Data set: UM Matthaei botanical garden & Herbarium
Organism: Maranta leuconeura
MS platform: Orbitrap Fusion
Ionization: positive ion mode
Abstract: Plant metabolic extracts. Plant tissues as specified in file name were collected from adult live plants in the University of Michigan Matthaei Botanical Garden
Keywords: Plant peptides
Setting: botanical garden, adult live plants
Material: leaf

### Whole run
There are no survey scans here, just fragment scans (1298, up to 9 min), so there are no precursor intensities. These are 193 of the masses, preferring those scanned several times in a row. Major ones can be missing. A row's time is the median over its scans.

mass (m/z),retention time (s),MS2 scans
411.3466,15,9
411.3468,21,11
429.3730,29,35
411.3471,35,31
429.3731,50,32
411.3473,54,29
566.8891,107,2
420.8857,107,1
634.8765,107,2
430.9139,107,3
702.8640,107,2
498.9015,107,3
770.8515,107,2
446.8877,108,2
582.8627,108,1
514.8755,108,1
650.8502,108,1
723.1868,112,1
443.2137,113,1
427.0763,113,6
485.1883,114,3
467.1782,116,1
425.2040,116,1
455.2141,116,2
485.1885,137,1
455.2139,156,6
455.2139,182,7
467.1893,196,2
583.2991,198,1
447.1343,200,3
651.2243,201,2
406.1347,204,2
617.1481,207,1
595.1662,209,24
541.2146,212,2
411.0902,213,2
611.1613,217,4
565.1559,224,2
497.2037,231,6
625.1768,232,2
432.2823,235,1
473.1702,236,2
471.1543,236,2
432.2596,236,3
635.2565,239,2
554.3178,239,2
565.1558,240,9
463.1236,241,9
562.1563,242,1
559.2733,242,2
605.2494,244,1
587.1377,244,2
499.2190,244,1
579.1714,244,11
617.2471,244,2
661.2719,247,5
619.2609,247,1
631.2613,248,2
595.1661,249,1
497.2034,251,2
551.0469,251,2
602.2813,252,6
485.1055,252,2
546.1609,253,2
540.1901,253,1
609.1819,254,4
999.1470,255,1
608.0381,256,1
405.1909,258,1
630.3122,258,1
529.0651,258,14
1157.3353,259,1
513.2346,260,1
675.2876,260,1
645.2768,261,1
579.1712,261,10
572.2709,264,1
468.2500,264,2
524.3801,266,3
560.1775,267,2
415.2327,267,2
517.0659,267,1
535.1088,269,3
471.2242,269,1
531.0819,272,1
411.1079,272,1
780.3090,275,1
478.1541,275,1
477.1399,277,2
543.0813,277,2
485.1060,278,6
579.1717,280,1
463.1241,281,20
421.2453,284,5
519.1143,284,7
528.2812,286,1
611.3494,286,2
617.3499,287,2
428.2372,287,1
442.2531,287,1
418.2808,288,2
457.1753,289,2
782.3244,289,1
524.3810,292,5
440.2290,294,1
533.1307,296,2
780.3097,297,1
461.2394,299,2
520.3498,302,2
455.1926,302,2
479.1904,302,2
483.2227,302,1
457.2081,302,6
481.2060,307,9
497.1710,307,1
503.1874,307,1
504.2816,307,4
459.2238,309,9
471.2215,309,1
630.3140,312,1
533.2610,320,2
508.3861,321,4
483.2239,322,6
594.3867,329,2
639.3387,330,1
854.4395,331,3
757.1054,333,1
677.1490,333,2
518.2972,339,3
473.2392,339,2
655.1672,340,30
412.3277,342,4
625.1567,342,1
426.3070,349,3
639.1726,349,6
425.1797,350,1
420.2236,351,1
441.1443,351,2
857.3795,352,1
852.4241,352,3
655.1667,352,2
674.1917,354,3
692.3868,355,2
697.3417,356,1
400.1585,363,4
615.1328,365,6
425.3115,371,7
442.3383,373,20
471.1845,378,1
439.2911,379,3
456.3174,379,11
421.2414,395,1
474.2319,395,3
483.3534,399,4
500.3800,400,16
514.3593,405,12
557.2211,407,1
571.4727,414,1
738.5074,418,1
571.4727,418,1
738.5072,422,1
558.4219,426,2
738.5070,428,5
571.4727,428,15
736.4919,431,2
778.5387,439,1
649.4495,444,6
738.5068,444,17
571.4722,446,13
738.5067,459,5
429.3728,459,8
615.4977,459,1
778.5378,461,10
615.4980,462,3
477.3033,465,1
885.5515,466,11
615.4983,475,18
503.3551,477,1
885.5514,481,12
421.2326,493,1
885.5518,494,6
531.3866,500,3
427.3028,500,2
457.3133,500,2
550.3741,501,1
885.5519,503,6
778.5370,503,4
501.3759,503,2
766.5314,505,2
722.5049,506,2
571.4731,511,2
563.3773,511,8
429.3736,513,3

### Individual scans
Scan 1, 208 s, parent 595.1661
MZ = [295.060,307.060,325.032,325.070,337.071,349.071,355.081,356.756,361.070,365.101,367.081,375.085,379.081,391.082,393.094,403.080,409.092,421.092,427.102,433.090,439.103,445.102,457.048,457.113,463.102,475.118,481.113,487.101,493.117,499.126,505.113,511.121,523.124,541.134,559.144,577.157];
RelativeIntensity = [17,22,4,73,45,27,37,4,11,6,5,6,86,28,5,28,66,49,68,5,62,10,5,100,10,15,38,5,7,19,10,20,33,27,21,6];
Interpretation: Putatively Vicenin 2 (C27H30O15, [M+H]+): O=c1cc(-c2ccc(O)cc2)oc2c(C3OC(CO)C(O)C(O)C3O)c(O)c(C3OC(CO)C(O)C(O)C3O)c(O)c12 A positional isomer or stereoisomer could give the same spectrum. (Flavonoids).
Assigned peaks: m/z 295.060 C17H11O5+; m/z 307.060 C18H11O5+; m/z 325.070 C18H13O6+; m/z 337.071 C19H13O6+; m/z 355.081 C19H15O7+; m/z 365.101 C21H17O6+; m/z 367.081 C20H15O7+; m/z 427.102 C22H19O9+; m/z 457.113 C23H21O10+; m/z 463.102 C25H19O9+; m/z 481.113 C25H21O10+; m/z 499.126 C25H23O11+; m/z 505.113 C27H21O10+; m/z 511.121 C26H23O11+; m/z 523.124 C27H23O11+; m/z 541.134 C27H25O12+ loss of 3 H2O; m/z 559.144 C27H27O13+ loss of 2 H2O

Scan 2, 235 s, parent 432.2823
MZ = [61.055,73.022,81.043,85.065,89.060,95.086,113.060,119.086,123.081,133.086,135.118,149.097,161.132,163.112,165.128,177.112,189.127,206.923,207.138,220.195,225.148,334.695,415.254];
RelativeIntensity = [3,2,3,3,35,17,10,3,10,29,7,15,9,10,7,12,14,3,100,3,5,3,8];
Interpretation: Tentatively Nonaethylene glycol, OCCOCCOCCOCCOCCOCCOCCOCCOCCO (C18H38O10, [M+NH4]+). This scan alone may not settle the call. Estimated probability 0.53.
Assigned peaks: m/z 89.060 C4H9O2+; m/z 95.086 C7H11+; m/z 113.060 C6H9O2+; m/z 123.081 C8H11O+; m/z 133.086 C6H13O3+; m/z 135.118 C10H15+; m/z 149.097 C10H13O+; m/z 161.132 C12H17+; m/z 163.112 C11H15O+; m/z 165.128 C11H17O+; m/z 177.112 C8H17O4+; m/z 189.127 C13H17O+; m/z 207.138 C13H19O2+; m/z 225.148 C13H21O3+; m/z 415.254 C18H39O10+ loss of NH3
Chance of each structure for C18H38O10 [M+NH4]+: Nonaethylene glycol, OCCOCCOCCOCCOCCOCCOCCOCCOCCO 53%; none of these 47%

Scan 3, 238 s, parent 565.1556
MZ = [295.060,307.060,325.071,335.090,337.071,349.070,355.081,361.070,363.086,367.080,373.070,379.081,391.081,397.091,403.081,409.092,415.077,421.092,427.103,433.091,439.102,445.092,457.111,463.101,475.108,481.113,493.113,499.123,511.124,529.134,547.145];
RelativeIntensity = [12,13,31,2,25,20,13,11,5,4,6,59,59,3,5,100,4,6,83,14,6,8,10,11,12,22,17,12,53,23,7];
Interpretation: [M+H]+, C26H28O14, O=c1cc(-c2ccc(O)cc2)oc2c(C3OC(CO)C(O)C(O)C3O)c(O)c(C3OCC(O)C(O)C3O)c(O)c12, Isoschaftoside [level 2] Ambiguous: Schaftoside (O=c1cc(-c2ccc(O)cc2)oc2c(C3OCC(O)C(O)C3O)c(O)c(C3OC(CO)C(O)C(O)C3O)c(O)c12) fits too. Class: Phenylpropanoids and polyketides > Flavonoids.
Assigned peaks: m/z 295.060 C17H11O5+; m/z 307.060 C18H11O5+; m/z 325.071 C18H13O6+; m/z 337.071 C19H13O6+; m/z 355.081 C19H15O7+; m/z 367.080 C20H15O7+; m/z 403.081 C23H15O7+; m/z 421.092 C23H17O8+; m/z 427.103 C22H19O9+; m/z 433.091 C24H17O8+; m/z 439.102 C23H19O9+; m/z 445.092 C25H17O8+; m/z 457.111 C23H21O10+; m/z 463.101 C25H19O9+; m/z 475.108 C19H23O14+ loss of C7H6; m/z 481.113 C25H21O10+; m/z 493.113 C26H21O10+; m/z 499.123 C25H23O11+; m/z 511.124 C26H23O11+ loss of 3 H2O; m/z 529.134 C26H25O12+ loss of 2 H2O

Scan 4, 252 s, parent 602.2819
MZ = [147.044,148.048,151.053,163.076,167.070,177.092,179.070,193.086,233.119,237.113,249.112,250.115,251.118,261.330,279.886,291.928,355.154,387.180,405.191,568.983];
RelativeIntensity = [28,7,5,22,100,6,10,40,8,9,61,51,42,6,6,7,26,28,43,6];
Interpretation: Tentatively COc1cc(CC(CO)C(COC2OC(CO)C(O)C(O)C2O)Cc2cc(OC)c(O)c(OC)c2)cc(OC)c1O or a related isomer (C28H40O13, [M+NH4]+). Estimated probability 0.51.
Assigned peaks: m/z 147.044 C9H7O2+; m/z 163.076 C10H11O2+; m/z 167.070 C9H11O3+; m/z 177.092 C11H13O2+; m/z 179.070 C10H11O3+; m/z 193.086 C11H13O3+; m/z 237.113 C13H17O4+; m/z 249.112 C14H17O4+; m/z 405.191 C22H29O7+
Chance of each structure for C28H40O13 [M+NH4]+: COc1cc(CC(CO)C(COC2OC(CO)C(O)C(O)C2O)Cc2cc(OC)c(O)c(OC)c2)cc(OC)c1O 28%; COCC(Cc1cc(OC)c(O)c(OC)c1)C(COC1OC(CO)C(O)C(O)C1O)Cc1cc(O)c(O)c(OC)c1 3%; none of these 69%

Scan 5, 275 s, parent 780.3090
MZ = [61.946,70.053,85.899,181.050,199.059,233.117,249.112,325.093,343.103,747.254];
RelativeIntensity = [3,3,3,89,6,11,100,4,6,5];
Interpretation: Tentatively COc1cc(C(=O)OCC2OC(OCC3C(CO)Cc4cc(OC)c(O)c(OC)c4C3c3cc(OC)c(O)c(OC)c3)C(O)C(O)C2O)cc(OC)c1O or a related isomer (C37H46O17, [M+NH4]+). Estimated probability 0.51. Class: Lignan glycosides.
Assigned peaks: m/z 181.050 C9H9O4+; m/z 199.059 C9H11O5+; m/z 233.117 C14H17O3+; m/z 249.112 C14H17O4+; m/z 325.093 C15H17O8+; m/z 343.103 C15H19O9+
Chance of each structure for C37H46O17 [M+NH4]+: COc1cc(C(=O)OCC2OC(OCC3C(CO)Cc4cc(OC)c(O)c(OC)c4C3c3cc(OC)c(O)c(OC)c3)C(O)C(O)C2O)cc(OC)c1O 42%; COc1cc(C(=O)OC2C(OCC3C(CO)Cc4cc(OC)c(O)c(OC)c4C3c3cc(OC)c(O)c(OC)c3)OC(CO)C(O)C2O)cc(OC)c1O 4%; none of these 54%

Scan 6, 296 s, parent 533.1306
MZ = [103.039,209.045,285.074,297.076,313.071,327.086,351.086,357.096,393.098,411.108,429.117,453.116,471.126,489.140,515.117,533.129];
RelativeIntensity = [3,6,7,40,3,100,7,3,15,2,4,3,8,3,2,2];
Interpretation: Tentatively COc1ccc(-c2cc(=O)c3c(O)c(C4OC(COC(=O)CC(=O)O)C(O)C(O)C4O)c(O)cc3o2)cc1 or a related isomer (C25H24O13, [M+H]+). Estimated probability 0.52.
Assigned peaks: m/z 209.045 C10H9O5+; m/z 297.076 C17H13O5+; m/z 327.086 C18H15O6+; m/z 351.086 C20H15O6+; m/z 393.098 C22H17O7+; m/z 533.129 C25H25O13+ precursor

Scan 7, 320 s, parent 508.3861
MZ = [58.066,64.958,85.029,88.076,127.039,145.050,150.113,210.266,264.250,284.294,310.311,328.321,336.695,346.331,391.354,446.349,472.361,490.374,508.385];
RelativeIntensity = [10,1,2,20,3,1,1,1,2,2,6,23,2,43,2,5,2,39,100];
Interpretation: Tentatively the lipid HexSPB 20:0;O3 (C26H53NO8, [M+H]+). This scan alone may not settle the call. Estimated probability 0.63.
Assigned peaks: m/z 58.066 C3H8N+; m/z 85.029 C4H5O2+; m/z 88.076 C4H10NO+; m/z 127.039 C6H7O3+; m/z 284.294 C18H38NO+; m/z 310.311 C20H40NO+; m/z 328.321 C20H42NO2+; m/z 346.331 C20H44NO3+; m/z 446.349 C24H48NO6+ loss of C2H6O2; m/z 490.374 C26H52NO7+ loss of H2O; m/z 508.385 C26H54NO8+ precursor

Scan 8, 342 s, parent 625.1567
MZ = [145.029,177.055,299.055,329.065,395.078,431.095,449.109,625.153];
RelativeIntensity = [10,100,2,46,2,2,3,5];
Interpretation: Tentatively COc1cc(C=CC(=O)OC2C(c3c(O)cc4oc(-c5ccc(O)c(O)c5)cc(=O)c4c3O)OC(CO)C(O)C2O)ccc1O or a related isomer (C31H28O14, [M+H]+). Estimated probability 0.53. Class: Flavonoids.
Assigned peaks: m/z 145.029 C9H5O2+; m/z 177.055 C10H9O3+; m/z 329.065 C17H13O7+; m/z 625.153 C31H29O14+ precursor
Chance of each structure for C31H28O14 [M+H]+: COc1cc(C=CC(=O)OC2C(c3c(O)cc4oc(-c5ccc(O)c(O)c5)cc(=O)c4c3O)OC(CO)C(O)C2O)ccc1O 22%; 2''-O-Feruloylorientin, COc1cc(C=CC(=O)OC2C(c3c(O)cc(O)c4c(=O)cc(-c5ccc(O)c(O)c5)oc34)OC(CO)C(O)C2O)ccc1O 4%; COc1cc(C=CC(=O)OCC2OC(c3c(O)cc4oc(-c5ccc(O)c(O)c5)cc(=O)c4c3O)C(O)C(O)C2O)ccc1O 4%; none of these 70%

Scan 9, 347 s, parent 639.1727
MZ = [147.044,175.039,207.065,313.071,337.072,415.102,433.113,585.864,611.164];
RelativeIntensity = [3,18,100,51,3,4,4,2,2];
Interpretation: Tentatively COc1cc(C=CC(=O)OC2C(c3c(O)cc4oc(-c5ccc(O)cc5)cc(=O)c4c3O)OC(CO)C(O)C2O)cc(OC)c1O or a related isomer (C32H30O14, [M+H]+). Estimated probability 0.53. Class: Flavonoids.
Assigned peaks: m/z 175.039 C10H7O3+; m/z 207.065 C11H11O4+; m/z 313.071 C17H13O6+
Chance of each structure for C32H30O14 [M+H]+: COc1cc(C=CC(=O)OC2C(c3c(O)cc4oc(-c5ccc(O)cc5)cc(=O)c4c3O)OC(CO)C(O)C2O)cc(OC)c1O 35%; COc1cc(C=CC(=O)Oc2cc3oc(-c4ccc(O)cc4)cc(=O)c3c(O)c2C2OC(CO)C(O)C(O)C2O)cc(OC)c1O 4%; COc1cc(C=CC(=O)OCC2OC(c3c(O)cc4oc(-c5ccc(O)cc5)cc(=O)c4c3O)C(O)C(O)C2O)cc(OC)c1O (in silico) 3%; none of these 58%

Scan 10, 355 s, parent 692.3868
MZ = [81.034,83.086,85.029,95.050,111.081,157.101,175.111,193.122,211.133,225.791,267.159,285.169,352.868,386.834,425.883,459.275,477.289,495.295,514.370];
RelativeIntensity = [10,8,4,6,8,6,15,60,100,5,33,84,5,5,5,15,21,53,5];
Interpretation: Likely the lipid MGDG 24:4;O4 (C33H54O14, [M+NH4]+). Estimated probability 0.80.
Assigned peaks: m/z 81.034 C5H5O+; m/z 83.086 C6H11+; m/z 95.050 C6H7O+; m/z 111.081 C7H11O+; m/z 157.101 C12H13+; m/z 175.111 C12H15O+; m/z 193.122 C12H17O2+; m/z 211.133 C12H19O3+; m/z 267.159 C15H23O4+; m/z 285.169 C15H25O5+; m/z 495.295 C27H43O8+

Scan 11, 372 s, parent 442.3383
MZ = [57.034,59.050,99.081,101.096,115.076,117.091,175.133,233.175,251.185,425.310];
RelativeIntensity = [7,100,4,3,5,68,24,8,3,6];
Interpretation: [M+NH4]+ of C21H44O8, probably PPG (7), CC(O)COC(C)COC(C)COC(C)COC(C)COC(C)COC(C)CO. Estimated probability 0.86. Class: Organooxygen compounds.
Assigned peaks: m/z 57.034 C3H5O+; m/z 59.050 C3H7O+; m/z 115.076 C6H11O2+; m/z 117.091 C6H13O2+; m/z 175.133 C9H19O3+; m/z 233.175 C12H25O4+; m/z 425.310 C21H45O8+ loss of NH3
Chance of each structure for C21H44O8 [M+NH4]+: PPG (7), CC(O)COC(C)COC(C)COC(C)COC(C)COC(C)COC(C)CO 86%; CC(O)COCC(C)OCC(C)OCC(C)OCC(C)OCC(C)OCC(C)O 3%; none of these 11%

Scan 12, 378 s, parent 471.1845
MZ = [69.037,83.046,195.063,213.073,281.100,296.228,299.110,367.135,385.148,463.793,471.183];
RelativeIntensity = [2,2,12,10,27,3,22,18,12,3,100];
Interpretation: [M+Na]+ of C20H32O11, probably CC(O)CC(=O)OC(C)CC(=O)OC(C)CC(=O)OC(C)CC(=O)OC(C)CC(=O)O. Estimated probability 0.78. Class: Carboxylic acids and derivatives.
Assigned peaks: m/z 195.063 C8H12NaO4+; m/z 213.073 C8H14NaO5+; m/z 281.100 C12H18NaO6+; m/z 299.110 C12H20NaO7+; m/z 367.135 C16H24NaO8+; m/z 471.183 C20H32NaO11+ precursor
Chance of each structure for C20H32O11 [M+Na]+: CC(O)CC(=O)OC(C)CC(=O)OC(C)CC(=O)OC(C)CC(=O)OC(C)CC(=O)O 78%; none of these 22%

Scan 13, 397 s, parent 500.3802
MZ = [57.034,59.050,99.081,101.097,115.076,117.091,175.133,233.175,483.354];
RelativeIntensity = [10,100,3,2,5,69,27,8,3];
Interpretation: [M+NH4]+ of C24H50O9, probably PPG (8), CC(O)COC(C)COC(C)COC(C)COC(C)COC(C)COC(C)COC(C)CO. Estimated probability 0.72. Class: Organooxygen compounds.
Assigned peaks: m/z 57.034 C3H5O+; m/z 59.050 C3H7O+; m/z 115.076 C6H11O2+; m/z 117.091 C6H13O2+; m/z 175.133 C9H19O3+; m/z 233.175 C12H25O4+
Chance of each structure for C24H50O9 [M+NH4]+: PPG (8), CC(O)COC(C)COC(C)COC(C)COC(C)COC(C)COC(C)COC(C)CO 72%; CC(O)COC(C)COC(C)COC(C)COCC(C)OCC(C)OCC(C)OCC(C)O 6%; none of these 22%

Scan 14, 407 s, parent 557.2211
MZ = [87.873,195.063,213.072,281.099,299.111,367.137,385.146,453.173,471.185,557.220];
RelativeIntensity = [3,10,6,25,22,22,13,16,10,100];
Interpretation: [M+Na]+ of C24H38O13, probably CC(O)CC(=O)OC(C)CC(=O)OC(C)CC(=O)OC(C)CC(=O)OC(C)CC(=O)OC(C)CC(=O)O. Estimated probability 0.79. Class: Carboxylic acids and derivatives.
Assigned peaks: m/z 195.063 C8H12NaO4+; m/z 281.099 C12H18NaO6+; m/z 299.111 C12H20NaO7+; m/z 367.137 C16H24NaO8+; m/z 385.146 C16H26NaO9+; m/z 453.173 C20H30NaO10+; m/z 557.220 C24H38NaO13+ precursor
Chance of each structure for C24H38O13 [M+Na]+: CC(O)CC(=O)OC(C)CC(=O)OC(C)CC(=O)OC(C)CC(=O)OC(C)CC(=O)OC(C)CC(=O)O 79%; none of these 21%

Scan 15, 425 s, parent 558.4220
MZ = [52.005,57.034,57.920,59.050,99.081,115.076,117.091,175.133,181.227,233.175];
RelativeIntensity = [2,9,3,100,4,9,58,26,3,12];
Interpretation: Best structure, with high confidence: PPG (9), CC(O)COC(C)COC(C)COC(C)COC(C)COC(C)COC(C)COC(C)COC(C)CO (C27H56O10, [M+NH4]+). Estimated probability 0.97. Class: Organooxygen compounds.
Assigned peaks: m/z 57.034 C3H5O+; m/z 59.050 C3H7O+; m/z 99.081 C6H11O+; m/z 115.076 C6H11O2+; m/z 117.091 C6H13O2+; m/z 175.133 C9H19O3+; m/z 233.175 C12H25O4+
Chance of each structure for C27H56O10 [M+NH4]+: PPG (9), CC(O)COC(C)COC(C)COC(C)COC(C)COC(C)COC(C)COC(C)COC(C)CO 97%; none of these 3%

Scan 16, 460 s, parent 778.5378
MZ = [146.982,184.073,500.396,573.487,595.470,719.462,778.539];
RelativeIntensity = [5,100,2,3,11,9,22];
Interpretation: Lipid PC 36:6 (C44H76NO8P, [M+H]+); chains and positions are not fixed. Estimated probability 0.98.
Assigned peaks: m/z 184.073 C5H15NO4P+; m/z 719.462 C41H68O8P+ loss of C3H9N; m/z 778.539 C44H77NO8P+ precursor

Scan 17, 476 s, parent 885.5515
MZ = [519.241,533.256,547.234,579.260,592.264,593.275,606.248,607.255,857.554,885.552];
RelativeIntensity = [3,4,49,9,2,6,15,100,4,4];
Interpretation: Tentatively Pheophytin-b, C=Cc1c(C)c2cc3nc(c4c5[nH]c(cc6nc(cc1[nH]2)C(C=O)=C6CC)c(C)c5C(=O)C4C(=O)OC)C(CCC(=O)OCC=C(C)CCCC(C)CCCC(C)CCCC(C)C)C3C or a related isomer (C55H72N4O6, [M+H]+). Estimated probability 0.66. Class: Tetrapyrroles and derivatives.
Assigned peaks: m/z 533.256 C33H33N4O3+; m/z 547.234 C33H31N4O4+; m/z 579.260 C34H35N4O5+; m/z 593.275 C35H37N4O5+; m/z 606.248 C35H34N4O6+•; m/z 607.255 C35H35N4O6+; m/z 885.552 C55H73N4O6+ precursor

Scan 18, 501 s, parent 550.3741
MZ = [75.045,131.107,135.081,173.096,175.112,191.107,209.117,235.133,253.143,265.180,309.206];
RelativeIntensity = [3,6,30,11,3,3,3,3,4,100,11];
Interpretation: Tentatively CCCCOCCOCC(O)COc1ccc(C(C)(C)c2ccc(OCC(O)COCCCC)cc2)cc1 (C31H48O7, [M+NH4]+). Estimated probability 0.65. Class: Benzene and substituted derivatives.
Assigned peaks: m/z 131.107 C7H15O2+; m/z 135.081 C9H11O+; m/z 173.096 C12H13O+; m/z 253.143 C14H21O4+; m/z 265.180 C16H25O3+; m/z 309.206 C18H29O4+
Chance of each structure for C31H48O7 [M+NH4]+: CCCCOCCOCC(O)COc1ccc(C(C)(C)c2ccc(OCC(O)COCCCC)cc2)cc1 65%; CC(C)COCCOCC(O)COc1ccc(C(C)(C)c2ccc(OCC(O)COCC(C)C)cc2)cc1 (in silico) 3%; none of these 32%

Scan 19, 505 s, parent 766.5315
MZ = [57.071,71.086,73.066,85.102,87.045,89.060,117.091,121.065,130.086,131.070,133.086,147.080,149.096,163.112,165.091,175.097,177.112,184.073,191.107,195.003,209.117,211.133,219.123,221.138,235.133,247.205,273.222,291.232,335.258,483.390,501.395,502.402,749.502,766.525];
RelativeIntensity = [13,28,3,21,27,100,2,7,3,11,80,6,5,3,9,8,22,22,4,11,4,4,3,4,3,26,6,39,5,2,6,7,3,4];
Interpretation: Tentatively CCCCCCCCCc1ccc(OCCOCCOCCOCCOCCOCCOCCOCCOCCOCCOCCOCCO)cc1 or a related isomer (C39H72O13, [M+NH4]+). Estimated probability 0.52.
Assigned peaks: m/z 57.071 C4H9+; m/z 71.086 C5H11+; m/z 85.102 C6H13+; m/z 87.045 C4H7O2+; m/z 89.060 C4H9O2+; m/z 121.065 C8H9O+; m/z 131.070 C6H11O3+; m/z 133.086 C6H13O3+; m/z 147.080 C10H11O+; m/z 149.096 C10H13O+; m/z 165.091 C10H13O2+; m/z 175.097 C8H15O4+; m/z 177.112 C8H17O4+; m/z 191.107 C12H15O2+; m/z 209.117 C12H17O3+; m/z 247.205 C17H27O+; m/z 273.222 C19H29O+; m/z 291.232 C19H31O2+; m/z 335.258 C21H35O3+; m/z 766.525 C39H76NO13+ precursor
Chance of each structure for C39H72O13 [M+NH4]+: CCCCCCCCCc1ccc(OCCOCCOCCOCCOCCOCCOCCOCCOCCOCCOCCOCCO)cc1 33%; CCCCCCC(C)(C)c1ccc(OCCOCCOCCOCCOCCOCCOCCOCCOCCOCCOCCOCCO)cc1 4%; none of these 63%

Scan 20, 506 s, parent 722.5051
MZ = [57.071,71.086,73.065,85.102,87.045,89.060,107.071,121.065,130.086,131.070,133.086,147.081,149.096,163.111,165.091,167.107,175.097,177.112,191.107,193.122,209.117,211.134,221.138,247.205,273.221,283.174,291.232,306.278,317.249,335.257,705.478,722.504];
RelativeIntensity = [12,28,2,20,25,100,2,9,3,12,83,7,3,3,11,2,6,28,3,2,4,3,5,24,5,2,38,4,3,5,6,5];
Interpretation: Tentatively CCCCCCCCCc1ccc(OCCOCCOCCOCCOCCOCCOCCOCCOCCOCCOCCO)cc1 or a related isomer (C37H68O12, [M+NH4]+). Estimated probability 0.52. Class: Phenol ethers.
Assigned peaks: m/z 57.071 C4H9+; m/z 71.086 C5H11+; m/z 85.102 C6H13+; m/z 87.045 C4H7O2+; m/z 89.060 C4H9O2+; m/z 121.065 C8H9O+; m/z 131.070 C6H11O3+; m/z 133.086 C6H13O3+; m/z 147.081 C10H11O+; m/z 165.091 C10H13O2+; m/z 175.097 C8H15O4+; m/z 177.112 C8H17O4+; m/z 221.138 C10H21O5+; m/z 247.205 C17H27O+; m/z 273.221 C19H29O+; m/z 291.232 C19H31O2+; m/z 306.278 C20H36NO+; m/z 335.257 C21H35O3+; m/z 705.478 C37H69O12+ loss of NH3; m/z 722.504 C37H72NO12+ precursor
Chance of each structure for C37H68O12 [M+NH4]+: CCCCCCCCCc1ccc(OCCOCCOCCOCCOCCOCCOCCOCCOCCOCCOCCO)cc1 37%; CCCCCCC(C)(C)c1ccc(OCCOCCOCCOCCOCCOCCOCCOCCOCCOCCOCCO)cc1 11%; CCC(C)CCC(CC)c1ccc(OCCOCCOCCOCCOCCOCCOCCOCCOCCOCCOCCO)cc1 6%; none of these 46%

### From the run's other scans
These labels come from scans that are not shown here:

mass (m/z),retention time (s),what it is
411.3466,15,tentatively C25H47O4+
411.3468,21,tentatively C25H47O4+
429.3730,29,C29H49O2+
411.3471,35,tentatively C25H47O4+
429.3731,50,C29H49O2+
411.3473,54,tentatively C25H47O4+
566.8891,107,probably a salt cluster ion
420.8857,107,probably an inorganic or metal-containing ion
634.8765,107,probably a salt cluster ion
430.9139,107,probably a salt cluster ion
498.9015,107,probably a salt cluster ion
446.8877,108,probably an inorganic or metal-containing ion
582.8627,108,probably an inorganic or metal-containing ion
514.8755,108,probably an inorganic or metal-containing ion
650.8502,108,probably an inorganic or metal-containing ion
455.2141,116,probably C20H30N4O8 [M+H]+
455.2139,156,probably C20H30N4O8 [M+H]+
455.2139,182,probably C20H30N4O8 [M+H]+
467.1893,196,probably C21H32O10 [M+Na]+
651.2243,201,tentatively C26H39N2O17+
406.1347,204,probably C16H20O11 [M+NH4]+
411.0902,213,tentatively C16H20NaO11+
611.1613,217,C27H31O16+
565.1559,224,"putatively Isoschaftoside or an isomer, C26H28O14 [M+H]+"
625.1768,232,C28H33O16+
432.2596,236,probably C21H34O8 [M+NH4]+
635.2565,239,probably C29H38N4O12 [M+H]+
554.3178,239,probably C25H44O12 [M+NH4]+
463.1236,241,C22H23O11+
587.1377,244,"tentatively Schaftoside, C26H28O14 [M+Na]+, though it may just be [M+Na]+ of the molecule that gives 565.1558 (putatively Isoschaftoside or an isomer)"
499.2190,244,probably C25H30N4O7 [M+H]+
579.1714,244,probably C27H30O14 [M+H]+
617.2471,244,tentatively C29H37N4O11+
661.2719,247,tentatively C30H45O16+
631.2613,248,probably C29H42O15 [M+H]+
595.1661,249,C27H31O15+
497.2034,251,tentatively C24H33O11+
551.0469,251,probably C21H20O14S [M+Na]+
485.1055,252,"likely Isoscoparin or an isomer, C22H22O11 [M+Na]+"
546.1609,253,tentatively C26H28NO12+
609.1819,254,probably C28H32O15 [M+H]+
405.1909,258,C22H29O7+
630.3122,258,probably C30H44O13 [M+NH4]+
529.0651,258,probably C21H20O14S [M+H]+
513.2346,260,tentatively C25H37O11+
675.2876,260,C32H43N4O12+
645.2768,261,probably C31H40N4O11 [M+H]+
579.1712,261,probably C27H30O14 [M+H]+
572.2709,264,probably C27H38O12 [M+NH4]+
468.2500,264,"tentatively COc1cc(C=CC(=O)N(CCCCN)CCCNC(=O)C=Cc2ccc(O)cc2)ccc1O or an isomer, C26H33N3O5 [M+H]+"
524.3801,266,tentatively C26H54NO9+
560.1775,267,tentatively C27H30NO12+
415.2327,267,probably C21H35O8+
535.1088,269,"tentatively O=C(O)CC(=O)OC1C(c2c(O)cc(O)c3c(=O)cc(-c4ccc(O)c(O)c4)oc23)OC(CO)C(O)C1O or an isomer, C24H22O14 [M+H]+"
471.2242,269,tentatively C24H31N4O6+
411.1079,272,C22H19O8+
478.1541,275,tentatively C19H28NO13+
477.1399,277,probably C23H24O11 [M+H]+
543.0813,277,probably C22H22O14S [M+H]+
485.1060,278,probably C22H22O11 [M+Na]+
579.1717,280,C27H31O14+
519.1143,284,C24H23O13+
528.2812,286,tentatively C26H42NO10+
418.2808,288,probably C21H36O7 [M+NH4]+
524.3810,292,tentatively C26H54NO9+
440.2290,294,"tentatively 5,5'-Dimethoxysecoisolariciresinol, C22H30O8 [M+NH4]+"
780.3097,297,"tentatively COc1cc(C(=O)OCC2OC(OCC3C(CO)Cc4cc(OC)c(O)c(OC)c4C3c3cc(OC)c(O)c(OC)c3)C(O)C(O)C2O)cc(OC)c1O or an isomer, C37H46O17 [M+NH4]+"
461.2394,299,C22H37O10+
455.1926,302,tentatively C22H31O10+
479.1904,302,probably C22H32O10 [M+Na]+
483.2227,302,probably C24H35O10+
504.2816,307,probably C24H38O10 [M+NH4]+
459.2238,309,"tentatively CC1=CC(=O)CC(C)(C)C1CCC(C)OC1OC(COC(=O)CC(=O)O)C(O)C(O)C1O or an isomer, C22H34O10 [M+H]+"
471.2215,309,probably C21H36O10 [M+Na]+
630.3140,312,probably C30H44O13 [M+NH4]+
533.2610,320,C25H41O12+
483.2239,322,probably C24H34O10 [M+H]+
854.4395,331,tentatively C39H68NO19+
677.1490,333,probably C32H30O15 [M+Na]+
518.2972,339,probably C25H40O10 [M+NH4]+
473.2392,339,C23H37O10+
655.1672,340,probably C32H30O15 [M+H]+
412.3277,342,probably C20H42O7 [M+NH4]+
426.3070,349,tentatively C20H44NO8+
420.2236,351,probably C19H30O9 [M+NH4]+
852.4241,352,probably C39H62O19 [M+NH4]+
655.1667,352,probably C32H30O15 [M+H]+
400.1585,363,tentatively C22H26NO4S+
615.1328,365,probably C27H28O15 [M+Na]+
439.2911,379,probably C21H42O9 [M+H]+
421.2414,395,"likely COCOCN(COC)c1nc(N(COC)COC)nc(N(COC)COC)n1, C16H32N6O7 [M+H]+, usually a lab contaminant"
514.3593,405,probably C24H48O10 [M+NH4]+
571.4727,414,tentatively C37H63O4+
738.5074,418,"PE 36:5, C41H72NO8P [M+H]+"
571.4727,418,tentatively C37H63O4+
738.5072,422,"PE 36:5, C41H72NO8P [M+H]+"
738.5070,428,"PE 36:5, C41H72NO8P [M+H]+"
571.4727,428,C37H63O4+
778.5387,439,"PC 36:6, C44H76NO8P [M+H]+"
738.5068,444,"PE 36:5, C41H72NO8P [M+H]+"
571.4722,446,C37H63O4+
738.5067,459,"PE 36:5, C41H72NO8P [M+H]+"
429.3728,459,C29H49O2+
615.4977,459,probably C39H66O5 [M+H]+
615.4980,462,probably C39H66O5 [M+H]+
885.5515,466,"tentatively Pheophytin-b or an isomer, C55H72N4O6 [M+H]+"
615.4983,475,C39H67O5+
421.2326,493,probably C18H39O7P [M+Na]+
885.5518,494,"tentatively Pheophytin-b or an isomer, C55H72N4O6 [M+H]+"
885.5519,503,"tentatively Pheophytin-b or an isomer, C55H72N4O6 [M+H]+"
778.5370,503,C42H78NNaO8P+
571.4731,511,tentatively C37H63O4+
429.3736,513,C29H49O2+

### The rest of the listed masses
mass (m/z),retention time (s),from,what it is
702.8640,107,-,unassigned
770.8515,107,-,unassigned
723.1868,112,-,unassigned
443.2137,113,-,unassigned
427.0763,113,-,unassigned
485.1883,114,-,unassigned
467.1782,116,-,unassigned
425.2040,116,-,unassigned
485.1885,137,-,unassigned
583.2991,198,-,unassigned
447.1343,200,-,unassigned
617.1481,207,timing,probably [M+Na]+ of the molecule that gives 595.1662 (putatively Vicenin 2)
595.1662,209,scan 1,"putatively Vicenin 2, C27H30O15 [M+H]+"
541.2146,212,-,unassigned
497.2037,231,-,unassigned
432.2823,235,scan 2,"tentatively Nonaethylene glycol, C18H38O10 [M+NH4]+, usually a lab contaminant"
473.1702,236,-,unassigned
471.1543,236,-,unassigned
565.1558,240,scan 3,"putatively Isoschaftoside or an isomer, C26H28O14 [M+H]+"
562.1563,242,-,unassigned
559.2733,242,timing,probably [M+Na]+ of the molecule that gives 554.3178 (C25H44O12)
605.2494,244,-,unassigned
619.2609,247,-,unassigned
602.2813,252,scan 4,"tentatively COc1cc(CC(CO)C(COC2OC(CO)C(O)C(O)C2O)Cc2cc(OC)c(O)c(OC)c2)cc(OC)c1O or an isomer, C28H40O13 [M+NH4]+"
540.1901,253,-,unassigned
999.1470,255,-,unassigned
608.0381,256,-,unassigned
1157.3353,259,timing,probably [2M+H]+ of the molecule that gives 579.1712 (C27H30O14)
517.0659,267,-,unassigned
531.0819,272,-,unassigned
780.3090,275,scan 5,"tentatively COc1cc(C(=O)OCC2OC(OCC3C(CO)Cc4cc(OC)c(O)c(OC)c4C3c3cc(OC)c(O)c(OC)c3)C(O)C(O)C2O)cc(OC)c1O or an isomer, C37H46O17 [M+NH4]+"
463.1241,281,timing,probably [M+H]+ of the molecule that gives 485.1060 (C22H22O11)
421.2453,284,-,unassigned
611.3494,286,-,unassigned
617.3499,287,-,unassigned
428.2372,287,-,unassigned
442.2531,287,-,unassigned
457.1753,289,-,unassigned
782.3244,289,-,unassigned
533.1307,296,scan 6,"tentatively COc1ccc(-c2cc(=O)c3c(O)c(C4OC(COC(=O)CC(=O)O)C(O)C(O)C4O)c(O)cc3o2)cc1 or an isomer, C25H24O13 [M+H]+"
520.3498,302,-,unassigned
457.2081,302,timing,probably [M+H]+ of the molecule that gives 479.1904 (C22H32O10)
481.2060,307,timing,probably [M+Na]+ of the molecule that gives 459.2238 (C22H34O10)
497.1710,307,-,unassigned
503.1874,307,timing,probably [M+2Na-H]+ of the molecule that gives 459.2238 (C22H34O10)
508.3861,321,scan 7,"tentatively HexSPB 20:0;O3, C26H53NO8 [M+H]+"
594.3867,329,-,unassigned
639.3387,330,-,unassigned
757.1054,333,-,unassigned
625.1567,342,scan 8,"tentatively COc1cc(C=CC(=O)OC2C(c3c(O)cc4oc(-c5ccc(O)c(O)c5)cc(=O)c4c3O)OC(CO)C(O)C2O)ccc1O or an isomer, C31H28O14 [M+H]+"
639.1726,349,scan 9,"tentatively COc1cc(C=CC(=O)OC2C(c3c(O)cc4oc(-c5ccc(O)cc5)cc(=O)c4c3O)OC(CO)C(O)C2O)cc(OC)c1O or an isomer, C32H30O14 [M+H]+"
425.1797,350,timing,probably [M+Na]+ of the molecule that gives 420.2236 (C19H30O9)
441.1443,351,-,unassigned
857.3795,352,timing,probably [M+Na]+ of the molecule that gives 852.4241 (C39H62O19)
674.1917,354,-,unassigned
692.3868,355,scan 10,"likely MGDG 24:4;O4, C33H54O14 [M+NH4]+"
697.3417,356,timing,probably [M+Na]+ of the molecule that gives 692.3868 (likely MGDG 24:4;O4)
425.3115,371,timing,"probably [M+H]+ of the molecule that gives 442.3383 (likely PPG (7)), usually a lab contaminant"
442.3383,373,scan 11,"likely PPG (7), C21H44O8 [M+NH4]+, usually a lab contaminant"
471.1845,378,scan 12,"likely CC(O)CC(=O)OC(C)CC(=O)OC(C)CC(=O)OC(C)CC(=O)OC(C)CC(=O)O, C20H32O11 [M+Na]+"
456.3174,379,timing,probably [M+NH4]+ of the molecule that gives 439.2911 (C21H42O9)
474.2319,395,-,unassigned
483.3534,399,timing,"probably [M+H]+ of the molecule that gives 500.3800 (likely PPG (8)), usually a lab contaminant"
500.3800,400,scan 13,"likely PPG (8), C24H50O9 [M+NH4]+, usually a lab contaminant"
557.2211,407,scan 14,"likely CC(O)CC(=O)OC(C)CC(=O)OC(C)CC(=O)OC(C)CC(=O)OC(C)CC(=O)OC(C)CC(=O)O, C24H38O13 [M+Na]+, usually a lab contaminant"
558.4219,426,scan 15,"PPG (9), C27H56O10 [M+NH4]+, usually a lab contaminant"
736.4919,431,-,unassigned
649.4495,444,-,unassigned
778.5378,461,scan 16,"PC 36:6, C44H76NO8P [M+H]+"
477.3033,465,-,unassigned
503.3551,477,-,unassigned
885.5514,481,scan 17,"tentatively Pheophytin-b or an isomer, C55H72N4O6 [M+H]+"
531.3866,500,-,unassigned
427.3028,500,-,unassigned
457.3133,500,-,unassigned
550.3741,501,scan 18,"tentatively CCCCOCCOCC(O)COc1ccc(C(C)(C)c2ccc(OCC(O)COCCCC)cc2)cc1, C31H48O7 [M+NH4]+, usually a lab contaminant"
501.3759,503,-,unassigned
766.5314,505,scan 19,"tentatively CCCCCCCCCc1ccc(OCCOCCOCCOCCOCCOCCOCCOCCOCCOCCOCCOCCO)cc1 or an isomer, C39H72O13 [M+NH4]+, usually a lab contaminant"
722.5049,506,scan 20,"tentatively CCCCCCCCCc1ccc(OCCOCCOCCOCCOCCOCCOCCOCCOCCOCCOCCO)cc1 or an isomer, C37H68O12 [M+NH4]+, usually a lab contaminant"
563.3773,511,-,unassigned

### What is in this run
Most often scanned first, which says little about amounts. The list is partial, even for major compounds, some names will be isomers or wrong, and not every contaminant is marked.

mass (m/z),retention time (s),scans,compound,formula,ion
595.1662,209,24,putatively Vicenin 2,C27H30O15,[M+H]+
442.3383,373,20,"likely PPG (7), usually a lab contaminant",C21H44O8,[M+NH4]+
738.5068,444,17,PE 36:5,C41H72NO8P,[M+H]+
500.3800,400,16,"likely PPG (8), usually a lab contaminant",C24H50O9,[M+NH4]+
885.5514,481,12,tentatively Pheophytin-b or an isomer,C55H72N4O6,[M+H]+
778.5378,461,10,PC 36:6,C44H76NO8P,[M+H]+
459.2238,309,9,tentatively CC1=CC(=O)CC(C)(C)C1CCC(C)OC1OC(COC(=O)CC(=O)O)C(O)C(O)C1O or an isomer,C22H34O10,[M+H]+
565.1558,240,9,putatively Isoschaftoside or an isomer,C26H28O14,[M+H]+
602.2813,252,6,tentatively COc1cc(CC(CO)C(COC2OC(CO)C(O)C(O)C2O)Cc2cc(OC)c(O)c(OC)c2)cc(OC)c1O or an isomer,C28H40O13,[M+NH4]+
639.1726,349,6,tentatively COc1cc(C=CC(=O)OC2C(c3c(O)cc4oc(-c5ccc(O)cc5)cc(=O)c4c3O)OC(CO)C(O)C2O)cc(OC)c1O or an isomer,C32H30O14,[M+H]+
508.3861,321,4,tentatively HexSPB 20:0;O3,C26H53NO8,[M+H]+
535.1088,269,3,tentatively O=C(O)CC(=O)OC1C(c2c(O)cc(O)c3c(=O)cc(-c4ccc(O)c(O)c4)oc23)OC(CO)C(O)C1O or an isomer,C24H22O14,[M+H]+
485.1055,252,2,likely Isoscoparin or an isomer,C22H22O11,[M+Na]+
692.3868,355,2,likely MGDG 24:4;O4,C33H54O14,[M+NH4]+
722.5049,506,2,"tentatively CCCCCCCCCc1ccc(OCCOCCOCCOCCOCCOCCOCCOCCOCCOCCOCCO)cc1 or an isomer, usually a lab contaminant",C37H68O12,[M+NH4]+
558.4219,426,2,"PPG (9), usually a lab contaminant",C27H56O10,[M+NH4]+
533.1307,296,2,tentatively COc1ccc(-c2cc(=O)c3c(O)c(C4OC(COC(=O)CC(=O)O)C(O)C(O)C4O)c(O)cc3o2)cc1 or an isomer,C25H24O13,[M+H]+
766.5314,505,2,"tentatively CCCCCCCCCc1ccc(OCCOCCOCCOCCOCCOCCOCCOCCOCCOCCOCCOCCO)cc1 or an isomer, usually a lab contaminant",C39H72O13,[M+NH4]+
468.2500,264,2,tentatively COc1cc(C=CC(=O)N(CCCCN)CCCNC(=O)C=Cc2ccc(O)cc2)ccc1O or an isomer,C26H33N3O5,[M+H]+
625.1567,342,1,tentatively COc1cc(C=CC(=O)OC2C(c3c(O)cc4oc(-c5ccc(O)c(O)c5)cc(=O)c4c3O)OC(CO)C(O)C2O)ccc1O or an isomer,C31H28O14,[M+H]+
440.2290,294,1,"tentatively 5,5'-Dimethoxysecoisolariciresinol",C22H30O8,[M+NH4]+
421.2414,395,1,"likely COCOCN(COC)c1nc(N(COC)COC)nc(N(COC)COC)n1, usually a lab contaminant",C16H32N6O7,[M+H]+
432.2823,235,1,"tentatively Nonaethylene glycol, usually a lab contaminant",C18H38O10,[M+NH4]+
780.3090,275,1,tentatively COc1cc(C(=O)OCC2OC(OCC3C(CO)Cc4cc(OC)c(O)c(OC)c4C3c3cc(OC)c(O)c(OC)c3)C(O)C(O)C2O)cc(OC)c1O or an isomer,C37H46O17,[M+NH4]+
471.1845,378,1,likely CC(O)CC(=O)OC(C)CC(=O)OC(C)CC(=O)OC(C)CC(=O)OC(C)CC(=O)O,C20H32O11,[M+Na]+
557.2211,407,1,"likely CC(O)CC(=O)OC(C)CC(=O)OC(C)CC(=O)OC(C)CC(=O)OC(C)CC(=O)OC(C)CC(=O)O, usually a lab contaminant",C24H38O13,[M+Na]+
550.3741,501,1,"tentatively CCCCOCCOCC(O)COc1ccc(C(C)(C)c2ccc(OCC(O)COCCCC)cc2)cc1, usually a lab contaminant",C31H48O7,[M+NH4]+